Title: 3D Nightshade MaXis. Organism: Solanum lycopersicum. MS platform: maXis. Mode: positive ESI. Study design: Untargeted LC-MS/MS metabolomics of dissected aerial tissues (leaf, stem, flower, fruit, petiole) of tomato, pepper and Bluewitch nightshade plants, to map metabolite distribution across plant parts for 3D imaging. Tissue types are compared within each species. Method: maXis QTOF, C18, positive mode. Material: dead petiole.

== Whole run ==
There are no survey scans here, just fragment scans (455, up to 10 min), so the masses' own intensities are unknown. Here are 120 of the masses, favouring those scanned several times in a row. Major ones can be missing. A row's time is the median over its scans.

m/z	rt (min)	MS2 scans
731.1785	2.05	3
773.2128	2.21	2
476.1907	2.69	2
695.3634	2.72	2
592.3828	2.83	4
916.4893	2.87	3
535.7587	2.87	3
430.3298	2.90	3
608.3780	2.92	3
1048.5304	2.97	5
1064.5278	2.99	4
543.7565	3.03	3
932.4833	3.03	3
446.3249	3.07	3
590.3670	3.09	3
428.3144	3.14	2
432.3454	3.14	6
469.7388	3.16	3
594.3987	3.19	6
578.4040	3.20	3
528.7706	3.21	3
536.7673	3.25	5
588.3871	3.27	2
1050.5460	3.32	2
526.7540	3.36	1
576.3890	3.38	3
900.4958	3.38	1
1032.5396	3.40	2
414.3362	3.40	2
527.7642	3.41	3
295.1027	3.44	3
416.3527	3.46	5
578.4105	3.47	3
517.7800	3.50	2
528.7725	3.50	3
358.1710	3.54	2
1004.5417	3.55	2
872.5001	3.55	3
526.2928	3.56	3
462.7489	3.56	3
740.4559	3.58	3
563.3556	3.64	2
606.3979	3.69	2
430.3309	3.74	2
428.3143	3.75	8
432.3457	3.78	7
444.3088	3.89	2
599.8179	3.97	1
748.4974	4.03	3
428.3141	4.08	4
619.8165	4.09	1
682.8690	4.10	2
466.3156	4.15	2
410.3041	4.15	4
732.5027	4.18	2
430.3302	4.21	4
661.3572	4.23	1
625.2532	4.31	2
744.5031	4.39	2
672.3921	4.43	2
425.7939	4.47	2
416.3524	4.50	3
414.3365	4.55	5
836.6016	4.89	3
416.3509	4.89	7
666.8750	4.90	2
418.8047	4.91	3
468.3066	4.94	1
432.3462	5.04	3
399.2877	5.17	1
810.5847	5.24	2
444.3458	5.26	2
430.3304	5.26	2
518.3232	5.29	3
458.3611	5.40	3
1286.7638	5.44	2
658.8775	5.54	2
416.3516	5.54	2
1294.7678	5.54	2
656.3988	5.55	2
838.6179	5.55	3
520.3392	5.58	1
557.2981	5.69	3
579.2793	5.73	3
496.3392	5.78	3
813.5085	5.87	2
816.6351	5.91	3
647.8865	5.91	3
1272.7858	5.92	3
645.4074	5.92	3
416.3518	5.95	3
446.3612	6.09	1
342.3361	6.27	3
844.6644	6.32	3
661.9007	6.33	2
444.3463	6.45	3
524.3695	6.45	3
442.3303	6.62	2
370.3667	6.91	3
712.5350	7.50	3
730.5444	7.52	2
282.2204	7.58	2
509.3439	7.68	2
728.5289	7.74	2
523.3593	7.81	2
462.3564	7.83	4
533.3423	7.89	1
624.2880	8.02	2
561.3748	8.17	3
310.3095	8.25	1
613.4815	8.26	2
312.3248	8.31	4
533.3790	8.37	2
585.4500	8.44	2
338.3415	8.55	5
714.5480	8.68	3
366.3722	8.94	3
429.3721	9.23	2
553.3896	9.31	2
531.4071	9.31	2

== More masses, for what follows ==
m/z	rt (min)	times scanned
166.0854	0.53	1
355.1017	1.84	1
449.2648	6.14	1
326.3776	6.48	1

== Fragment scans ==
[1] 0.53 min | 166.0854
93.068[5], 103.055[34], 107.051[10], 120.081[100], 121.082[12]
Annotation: [M+H]+ of C9H11NO2: Phenylalanine, NC(Cc1ccccc1)C(=O)O. Estimated probability 0.94. Class: Carboxylic acids and derivatives.
Possible structures for C9H11NO2 [M+H]+ (probability): Phenylalanine, NC(Cc1ccccc1)C(=O)O: 0.94 | something else: 0.06
Fragment ions: 103.055 = C8H7+ loss of CH5NO2 | 120.081 = C8H10N+ phenylalanine immonium

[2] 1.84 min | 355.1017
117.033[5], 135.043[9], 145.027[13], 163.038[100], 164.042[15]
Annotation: Level 2: Chlorogenic Acid | C16H18O9 | [M+H]+ | O=C(C=Cc1ccc(O)c(O)c1)OC1CC(O)(C(=O)O)CC(O)C1O Could also be Cryptochlorogenic acid (O=C(C=Cc1ccc(O)c(O)c1)OC1C(O)CC(O)(C(=O)O)CC1O). Class: Organooxygen compounds.
Fragment ions: 117.033 = C8H5O+ | 135.043 = C8H7O2+ | 145.027 = C9H5O2+ | 163.038 = C9H7O3+

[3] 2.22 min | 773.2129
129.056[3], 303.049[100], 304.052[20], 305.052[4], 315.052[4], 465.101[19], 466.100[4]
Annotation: Tentatively CC1OC(OCC2OC(Oc3cc(O)c4c(=O)c(OC5OC(CO)C(O)C(O)C5O)c(-c5ccc(O)c(O)c5)oc4c3)C(O)C(O)C2O)C(O)C(O)C1O or a related isomer (C33H40O21, [M+H]+). Estimated probability 0.53. Class: Flavonoids.
Fragment ions: 303.049 = C15H11O7+ | 465.101 = C21H21O12+

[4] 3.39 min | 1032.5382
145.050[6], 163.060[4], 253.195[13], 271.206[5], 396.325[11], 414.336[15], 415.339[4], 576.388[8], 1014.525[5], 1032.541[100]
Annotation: Likely Dehydrotomatine, CC1CCC2(NC1)OC1CC3C4CC=C5CC(OC6OC(CO)C(OC7OC(CO)C(O)C(OC8OCC(O)C(O)C8O)C7OC7OC(CO)C(O)C(O)C7O)C(O)C6O)CCC5(C)C4CCC3(C)C1C2C or a close isomer (C50H81NO21, [M+H]+). Estimated probability 0.76. Class: Steroids and steroid derivatives.
Possible structures for C50H81NO21 [M+H]+ (probability): Dehydrotomatine, CC1CCC2(NC1)OC1CC3C4CC=C5CC(OC6OC(CO)C(OC7OC(CO)C(O)C(OC8OCC(O)C(O)C8O)C7OC7OC(CO)C(O)C(O)C7O)C(O)C6O)CCC5(C)C4CCC3(C)C1C2C: 0.44 | something else: 0.56
Fragment ions: 145.050 = C6H9O4+ | 163.060 = C6H11O5+ | 253.195 = C19H25+ | 271.206 = C19H27O+ | 396.325 = C27H42NO+ | 414.336 = C27H44NO2+ | 576.388 = C33H54NO7+ | 1014.525 = C50H80NO20+ loss of H2O | 1032.541 = C50H82NO21+ precursor

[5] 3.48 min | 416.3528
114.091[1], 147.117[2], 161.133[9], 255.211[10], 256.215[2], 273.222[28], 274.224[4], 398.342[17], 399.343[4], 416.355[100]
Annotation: Level 2: Tomatidine | C27H45NO2 | [M+H]+ | CC1CCC2(NC1)OC1CC3C4CCC5CC(O)CCC5(C)C4CCC3(C)C1C2C Regioisomers cannot be ruled out by MS2. Belongs to Lipids and lipid-like molecules > Steroids and steroid derivatives.
Fragment ions: 114.091 = C6H12NO+ | 273.222 = C19H29O+ | 398.342 = C27H44NO+ loss of H2O | 416.355 = C27H46NO2+ precursor

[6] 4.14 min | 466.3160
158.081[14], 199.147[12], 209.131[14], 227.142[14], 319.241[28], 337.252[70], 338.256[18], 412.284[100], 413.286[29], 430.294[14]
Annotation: [M+H]+ of C26H43NO6. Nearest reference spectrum glycocholic acid, CC(CCC(=O)NCC(=O)O)C1CCC2C3C(O)CC4CC(O)CCC4(C)C3CC(O)C12C; the fit is partial, so an isomer is as likely. Alternative with the same formula: glycohyocholic acid (CC(CCC(=O)NCC(=O)O)C1CCC2C3C(O)C(O)C4CC(O)CCC4(C)C3CCC12C). Belongs to Lipids and lipid-like molecules > Steroids and steroid derivatives.
Fragment ions: 158.081 = C7H12NO3+ | 199.147 = C15H19+ | 209.131 = C16H17+ | 227.142 = C16H19O+ | 319.241 = C24H31+ | 337.252 = C24H33O+ | 412.284 = C26H38NO3+ loss of 3 H2O | 430.294 = C26H40NO4+ loss of 2 H2O

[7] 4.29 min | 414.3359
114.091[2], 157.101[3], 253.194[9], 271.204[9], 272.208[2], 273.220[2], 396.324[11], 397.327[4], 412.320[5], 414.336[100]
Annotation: C27H43NO2, [M+H]+: Solasodine or an isomer (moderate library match). CC1CCC2(NC1)OC1CC3C4CC=C5CC(O)CCC5(C)C4CCC3(C)C1C2C. (Lipids and lipid-like molecules > Steroids and steroid derivatives).
Fragment ions: 157.101 = C12H13+ | 253.194 = C19H25+ | 271.204 = C19H27O+ | 396.324 = C27H42NO+ loss of H2O | 414.336 = C27H44NO2+ precursor

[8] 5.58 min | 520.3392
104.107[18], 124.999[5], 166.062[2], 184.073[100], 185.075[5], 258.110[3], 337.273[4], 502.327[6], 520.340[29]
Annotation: LPC 18:2, C26H50NO7P, [M+H]+; lysophosphatidylcholine by its class-specific fragments. Double-bond position and branching are not determined.
Fragment ions: 104.107 = C5H14NO+ | 124.999 = C2H6O4P+ | 184.073 = C5H15NO4P+ | 502.327 = C26H49NO6P+ loss of H2O | 520.340 = C26H51NO7P+ precursor

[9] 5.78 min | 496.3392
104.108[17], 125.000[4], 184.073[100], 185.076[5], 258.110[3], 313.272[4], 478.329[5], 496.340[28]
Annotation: lysophosphatidylcholine; LPC 16:0; C24H50NO7P; [M+H]+. The spectrum gives chain length, not branching or attachment site.
Fragment ions: 104.108 = C5H14NO+ | 184.073 = C5H15NO4P+ | 313.272 = C19H37O3+ | 478.329 = C24H49NO6P+ loss of H2O | 496.340 = C24H51NO7P+ precursor

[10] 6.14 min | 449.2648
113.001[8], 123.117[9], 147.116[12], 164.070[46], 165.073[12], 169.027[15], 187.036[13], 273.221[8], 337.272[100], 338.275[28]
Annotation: Tentatively CCCCCC=CCC=CCCCCCCCC(=O)OCC(O)COP(=O)(O)OC or a related isomer (C22H41O7P, [M+H]+). Estimated probability 0.56. Class: Glycerophospholipids.
Fragment ions: 123.117 = C9H15+ | 187.036 = C4H12O6P+ | 273.221 = C19H29O+ | 337.272 = C21H37O3+

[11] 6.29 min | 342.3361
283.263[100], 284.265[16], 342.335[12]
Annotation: Likely hexadecanoylcholine, CCCCCCCCCCCCCCCC(=O)OCC[N+](C)(C)C or a close isomer (C21H44NO2, [M]+). Estimated probability 0.73.
Fragment ions: 283.263 = C18H35O2+ loss of C3H9N | 342.335 = C21H44NO2+ precursor

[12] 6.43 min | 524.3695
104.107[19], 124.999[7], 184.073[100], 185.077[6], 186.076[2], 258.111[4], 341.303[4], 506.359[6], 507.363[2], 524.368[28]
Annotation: Fragments are those of a lysophosphatidylcholine. Mass fits LPC 18:0, C26H54NO7P, as [M+H]+. The spectrum gives chain length, not branching or attachment site.
Fragment ions: 104.107 = C5H14NO+ | 124.999 = C2H6O4P+ | 184.073 = C5H15NO4P+ | 506.359 = C26H53NO6P+ loss of H2O | 524.368 = C26H55NO7P+ precursor

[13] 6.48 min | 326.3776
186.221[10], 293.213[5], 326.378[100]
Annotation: Tentatively Didecyl-dimethylammonium, CCCCCCCCCC[N+](C)(C)CCCCCCCCCC or a related isomer (C22H48N, [M]+). Estimated probability 0.54. Class: Organonitrogen compounds. A better scan would help confirm this.
Fragment ions: 186.221 = C12H28N+ | 326.378 = C22H48N+ precursor

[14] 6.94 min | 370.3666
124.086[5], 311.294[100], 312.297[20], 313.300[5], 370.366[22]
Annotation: Likely Choline stearate, CCCCCCCCCCCCCCCCCC(=O)OCC[N+](C)(C)C or a close isomer (C23H48NO2, [M]+). Estimated probability 0.80. Class: Organonitrogen compounds.
Fragment ions: 311.294 = C20H39O2+ loss of C3H9N | 370.366 = C23H48NO2+ precursor

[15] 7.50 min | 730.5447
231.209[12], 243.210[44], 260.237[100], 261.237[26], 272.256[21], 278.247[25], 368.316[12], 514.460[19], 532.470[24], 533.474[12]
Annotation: Probably HexCer 34:2;O4, C40H75NO10, as [M+H]+. Estimated probability 0.81.
Fragment ions: 231.209 = C17H27+ | 243.210 = C18H27+ | 260.237 = C18H30N+ | 272.256 = C16H34NO2+ | 278.247 = C18H32NO+ | 368.316 = C22H42NO3+ | 532.470 = C34H62NO3+

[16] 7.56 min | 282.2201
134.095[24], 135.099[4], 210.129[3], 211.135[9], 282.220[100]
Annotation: [M+H]+ of C20H27N; best candidate, uncertain: N-phenyl-4-(2,4,4-trimethylpentan-2-yl)aniline, CC(C)(C)CC(C)(C)c1ccc(Nc2ccccc2)cc1. Estimated probability 0.58. Class: Benzene and substituted derivatives.
Possible structures for C20H27N [M+H]+ (probability): N-phenyl-4-(2,4,4-trimethylpentan-2-yl)aniline, CC(C)(C)CC(C)(C)c1ccc(Nc2ccccc2)cc1: 0.58 | DBDPA, CC(C)(C)c1ccc(Nc2ccc(C(C)(C)C)cc2)cc1: 0.10 | 4-(2-methylheptan-2-yl)-N-phenylaniline, CCCCCC(C)(C)c1ccc(Nc2ccccc2)cc1: 0.06 | something else: 0.26
Fragment ions: 134.095 = C9H12N+ | 210.129 = C15H16N+ loss of C5H12 | 282.220 = C20H28N+ precursor

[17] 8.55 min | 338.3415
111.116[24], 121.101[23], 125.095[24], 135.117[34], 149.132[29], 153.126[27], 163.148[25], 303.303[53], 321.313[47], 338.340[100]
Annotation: C22H43NO, [M+H]+: FA 22:1 amide or an isomer (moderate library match). Double-bond position and branching are not determined. Belongs to fatty acid amide.
Fragment ions: 111.116 = C8H15+ | 121.101 = C9H13+ | 125.095 = C8H13O+ | 135.117 = C10H15+ | 149.132 = C11H17+ | 153.126 = C10H17O+ | 163.148 = C12H19+ | 303.303 = C22H39+ loss of H2O + NH3 | 321.313 = C22H41O+ loss of NH3 | 338.340 = C22H44NO+ precursor

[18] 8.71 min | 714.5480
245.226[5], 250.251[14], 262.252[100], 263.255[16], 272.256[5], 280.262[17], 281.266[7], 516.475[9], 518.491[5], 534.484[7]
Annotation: A weak lead: HexCer 34:2;O3, C40H75NO9, [M+H]+. Estimated probability 0.52.
Fragment ions: 245.226 = C18H29+ | 250.251 = C17H32N+ | 262.252 = C18H32N+ | 272.256 = C16H34NO2+ | 280.262 = C18H34NO+ | 516.475 = C34H62NO2+ | 518.491 = C34H64NO2+ | 534.484 = C34H64NO3+

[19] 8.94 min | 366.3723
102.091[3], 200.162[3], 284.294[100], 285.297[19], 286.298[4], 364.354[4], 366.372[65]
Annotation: Likely N-cyclohexyloctadecanamide, CCCCCCCCCCCCCCCCCC(=O)NC1CCCCC1 or a close isomer (C24H47NO, [M+H]+). Estimated probability 0.77. Class: Fatty Acyls.
Fragment ions: 284.294 = C18H38NO+ loss of C6H10 | 366.372 = C24H48NO+ precursor

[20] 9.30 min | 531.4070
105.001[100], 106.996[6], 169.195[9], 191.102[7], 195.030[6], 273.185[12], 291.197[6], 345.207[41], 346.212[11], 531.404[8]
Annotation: [M+H]+ of C30H58O5S; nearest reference CCCCCCCCCCCCOC(=O)CCSCCC(=O)OCCCCCCC(O)CCCCC, or a close isomer. Chain, branch and double-bond positions are not determined. Class: Carboxylic acids and derivatives.
Fragment ions: 105.001 = C3H5O2S+ | 169.195 = C12H25+ | 273.185 = C18H25O2+ | 345.207 = C18H33O4S+ | 531.404 = C30H59O5S+ precursor

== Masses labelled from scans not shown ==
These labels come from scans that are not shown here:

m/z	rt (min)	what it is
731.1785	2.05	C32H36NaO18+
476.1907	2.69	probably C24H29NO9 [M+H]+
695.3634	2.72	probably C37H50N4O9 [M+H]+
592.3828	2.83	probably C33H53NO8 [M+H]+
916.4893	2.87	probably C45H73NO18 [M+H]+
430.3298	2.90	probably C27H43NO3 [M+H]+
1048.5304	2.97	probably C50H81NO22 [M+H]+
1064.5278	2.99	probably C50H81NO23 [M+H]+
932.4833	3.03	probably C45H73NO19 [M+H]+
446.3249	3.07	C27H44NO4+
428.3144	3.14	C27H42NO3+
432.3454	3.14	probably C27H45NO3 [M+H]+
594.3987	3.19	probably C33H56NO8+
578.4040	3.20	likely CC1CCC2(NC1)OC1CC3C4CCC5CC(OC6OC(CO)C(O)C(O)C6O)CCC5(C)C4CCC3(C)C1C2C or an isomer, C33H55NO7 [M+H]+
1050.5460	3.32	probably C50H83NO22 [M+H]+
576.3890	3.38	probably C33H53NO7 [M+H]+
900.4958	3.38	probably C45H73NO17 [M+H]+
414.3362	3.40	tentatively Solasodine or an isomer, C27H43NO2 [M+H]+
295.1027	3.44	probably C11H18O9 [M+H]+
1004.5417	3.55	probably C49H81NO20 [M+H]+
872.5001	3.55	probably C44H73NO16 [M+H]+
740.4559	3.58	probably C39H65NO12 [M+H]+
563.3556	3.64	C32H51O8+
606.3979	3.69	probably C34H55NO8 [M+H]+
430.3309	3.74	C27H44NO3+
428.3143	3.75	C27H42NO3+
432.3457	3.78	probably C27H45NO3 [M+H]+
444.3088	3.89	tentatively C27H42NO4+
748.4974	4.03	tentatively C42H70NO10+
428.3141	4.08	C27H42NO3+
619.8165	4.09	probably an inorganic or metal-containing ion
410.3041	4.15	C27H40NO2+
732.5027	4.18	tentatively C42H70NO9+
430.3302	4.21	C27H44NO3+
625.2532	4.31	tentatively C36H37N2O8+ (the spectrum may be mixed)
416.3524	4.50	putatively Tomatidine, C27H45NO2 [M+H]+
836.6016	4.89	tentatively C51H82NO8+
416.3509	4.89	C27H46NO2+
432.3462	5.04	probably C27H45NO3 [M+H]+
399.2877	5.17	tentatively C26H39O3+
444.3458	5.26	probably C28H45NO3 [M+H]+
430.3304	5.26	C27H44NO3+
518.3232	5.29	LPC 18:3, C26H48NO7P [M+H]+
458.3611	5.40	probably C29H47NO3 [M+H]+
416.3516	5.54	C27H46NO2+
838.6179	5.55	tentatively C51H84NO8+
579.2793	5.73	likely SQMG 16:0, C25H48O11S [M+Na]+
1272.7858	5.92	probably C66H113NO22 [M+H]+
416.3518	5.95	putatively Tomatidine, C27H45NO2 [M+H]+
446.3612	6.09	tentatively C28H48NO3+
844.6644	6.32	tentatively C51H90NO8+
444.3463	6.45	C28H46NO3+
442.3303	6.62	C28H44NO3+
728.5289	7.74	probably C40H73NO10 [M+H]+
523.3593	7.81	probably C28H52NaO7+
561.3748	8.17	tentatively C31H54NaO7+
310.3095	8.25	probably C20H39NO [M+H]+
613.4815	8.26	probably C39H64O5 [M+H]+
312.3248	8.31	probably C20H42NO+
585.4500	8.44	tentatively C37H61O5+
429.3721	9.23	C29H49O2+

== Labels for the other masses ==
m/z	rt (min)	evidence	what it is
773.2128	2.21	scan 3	tentatively CC1OC(OCC2OC(Oc3cc(O)c4c(=O)c(OC5OC(CO)C(O)C(O)C5O)c(-c5ccc(O)c(O)c5)oc4c3)C(O)C(O)C2O)C(O)C(O)C1O or an isomer, C33H40O21 [M+H]+
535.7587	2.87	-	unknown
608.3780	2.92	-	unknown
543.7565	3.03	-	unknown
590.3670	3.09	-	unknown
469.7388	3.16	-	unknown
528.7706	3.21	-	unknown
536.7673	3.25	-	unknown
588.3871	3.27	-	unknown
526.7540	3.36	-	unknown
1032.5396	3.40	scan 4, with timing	likely Dehydrotomatine or an isomer, C50H81NO21 [M+H]+, though it may just be [M+H-H2O]+ of the molecule that gives 1050.5460 (C50H83NO22)
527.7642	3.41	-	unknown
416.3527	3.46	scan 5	putatively Tomatidine, C27H45NO2 [M+H]+
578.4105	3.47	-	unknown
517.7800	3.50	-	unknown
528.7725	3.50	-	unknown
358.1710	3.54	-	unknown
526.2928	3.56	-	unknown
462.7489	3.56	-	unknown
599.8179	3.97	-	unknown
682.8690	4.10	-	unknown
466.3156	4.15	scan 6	tentatively glycocholic acid or an isomer, C26H43NO6 [M+H]+
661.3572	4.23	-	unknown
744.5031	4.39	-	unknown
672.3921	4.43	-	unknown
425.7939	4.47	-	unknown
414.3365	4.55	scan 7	tentatively Solasodine or an isomer, C27H43NO2 [M+H]+
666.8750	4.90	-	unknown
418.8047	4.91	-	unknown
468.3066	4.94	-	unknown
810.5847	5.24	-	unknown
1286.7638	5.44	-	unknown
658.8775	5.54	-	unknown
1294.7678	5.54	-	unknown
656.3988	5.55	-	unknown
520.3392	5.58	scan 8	LPC 18:2, C26H50NO7P [M+H]+
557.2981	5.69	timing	probably [M+H]+ of the molecule that gives 579.2793 (likely SQMG 16:0)
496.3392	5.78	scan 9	LPC 16:0, C24H50NO7P [M+H]+
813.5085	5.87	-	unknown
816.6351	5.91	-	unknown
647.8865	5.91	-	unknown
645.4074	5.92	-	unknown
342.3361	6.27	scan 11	likely hexadecanoylcholine or an isomer, C21H44NO2 [M]+
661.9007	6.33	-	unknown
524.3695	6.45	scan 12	LPC 18:0, C26H54NO7P [M+H]+
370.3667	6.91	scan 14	likely Choline stearate or an isomer, C23H48NO2 [M]+
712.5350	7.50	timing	probably [M+H-H2O]+ of the molecule that gives 730.5444 (likely HexCer 34:2;O4)
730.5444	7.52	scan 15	likely HexCer 34:2;O4, C40H75NO10 [M+H]+
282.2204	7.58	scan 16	tentatively N-phenyl-4-(2,4,4-trimethylpentan-2-yl)aniline, C20H27N [M+H]+, usually a lab contaminant
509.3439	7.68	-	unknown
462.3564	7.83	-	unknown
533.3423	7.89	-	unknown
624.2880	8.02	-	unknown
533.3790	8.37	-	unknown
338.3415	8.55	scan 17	tentatively FA 22:1 amide or an isomer, C22H43NO [M+H]+, usually a lab contaminant
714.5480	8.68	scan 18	tentatively HexCer 34:2;O3, C40H75NO9 [M+H]+
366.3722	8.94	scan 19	likely N-cyclohexyloctadecanamide or an isomer, C24H47NO [M+H]+, usually a lab contaminant
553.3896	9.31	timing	probably [M+Na]+ of the molecule that gives 531.4071 (tentatively CCCCCCCCCCCCOC(=O)CCSCCC(=O)OCCCCCCC(O)CCCCC or an isomer), usually a lab contaminant
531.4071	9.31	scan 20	tentatively CCCCCCCCCCCCOC(=O)CCSCCC(=O)OCCCCCCC(O)CCCCC or an isomer, C30H58O5S [M+H]+, usually a lab contaminant
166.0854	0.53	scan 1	Phenylalanine, C9H11NO2 [M+H]+
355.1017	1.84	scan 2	putatively Chlorogenic Acid or an isomer, C16H18O9 [M+H]+
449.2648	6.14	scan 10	tentatively CCCCCC=CCC=CCCCCCCCC(=O)OCC(O)COP(=O)(O)OC or an isomer, C22H41O7P [M+H]+
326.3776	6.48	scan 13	tentatively Didecyl-dimethylammonium or an isomer, C22H48N [M]+, usually a lab contaminant

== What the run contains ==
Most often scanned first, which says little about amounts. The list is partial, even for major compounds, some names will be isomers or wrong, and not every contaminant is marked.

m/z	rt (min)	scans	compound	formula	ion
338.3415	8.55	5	tentatively FA 22:1 amide or an isomer, usually a lab contaminant	C22H43NO	[M+H]+
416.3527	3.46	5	putatively Tomatidine	C27H45NO2	[M+H]+
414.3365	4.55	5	tentatively Solasodine or an isomer	C27H43NO2	[M+H]+
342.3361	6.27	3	likely hexadecanoylcholine or an isomer	C21H44NO2	[M]+
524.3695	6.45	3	LPC 18:0	C26H54NO7P	[M+H]+
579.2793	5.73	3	likely SQMG 16:0	C25H48O11S	[M+Na]+
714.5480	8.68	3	tentatively HexCer 34:2;O3	C40H75NO9	[M+H]+
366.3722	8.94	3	likely N-cyclohexyloctadecanamide or an isomer, usually a lab contaminant	C24H47NO	[M+H]+
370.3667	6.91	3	likely Choline stearate or an isomer	C23H48NO2	[M]+
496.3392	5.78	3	LPC 16:0	C24H50NO7P	[M+H]+
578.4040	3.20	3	likely CC1CCC2(NC1)OC1CC3C4CCC5CC(OC6OC(CO)C(O)C(O)C6O)CCC5(C)C4CCC3(C)C1C2C or an isomer	C33H55NO7	[M+H]+
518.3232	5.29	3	LPC 18:3	C26H48NO7P	[M+H]+
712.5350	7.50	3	likely HexCer 34:2;O4	C40H75NO10	probably [M+H-H2O]+
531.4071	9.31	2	tentatively CCCCCCCCCCCCOC(=O)CCSCCC(=O)OCCCCCCC(O)CCCCC or an isomer, usually a lab contaminant	C30H58O5S	[M+H]+
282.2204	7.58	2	tentatively N-phenyl-4-(2,4,4-trimethylpentan-2-yl)aniline, usually a lab contaminant	C20H27N	[M+H]+
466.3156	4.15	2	tentatively glycocholic acid or an isomer	C26H43NO6	[M+H]+
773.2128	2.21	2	tentatively CC1OC(OCC2OC(Oc3cc(O)c4c(=O)c(OC5OC(CO)C(O)C(O)C5O)c(-c5ccc(O)c(O)c5)oc4c3)C(O)C(O)C2O)C(O)C(O)C1O or an isomer	C33H40O21	[M+H]+
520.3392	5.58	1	LPC 18:2	C26H50NO7P	[M+H]+
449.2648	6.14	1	tentatively CCCCCC=CCC=CCCCCCCCC(=O)OCC(O)COP(=O)(O)OC or an isomer	C22H41O7P	[M+H]+
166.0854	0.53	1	Phenylalanine	C9H11NO2	[M+H]+
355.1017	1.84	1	putatively Chlorogenic Acid or an isomer	C16H18O9	[M+H]+
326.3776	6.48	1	tentatively Didecyl-dimethylammonium or an isomer, usually a lab contaminant	C22H48N	[M]+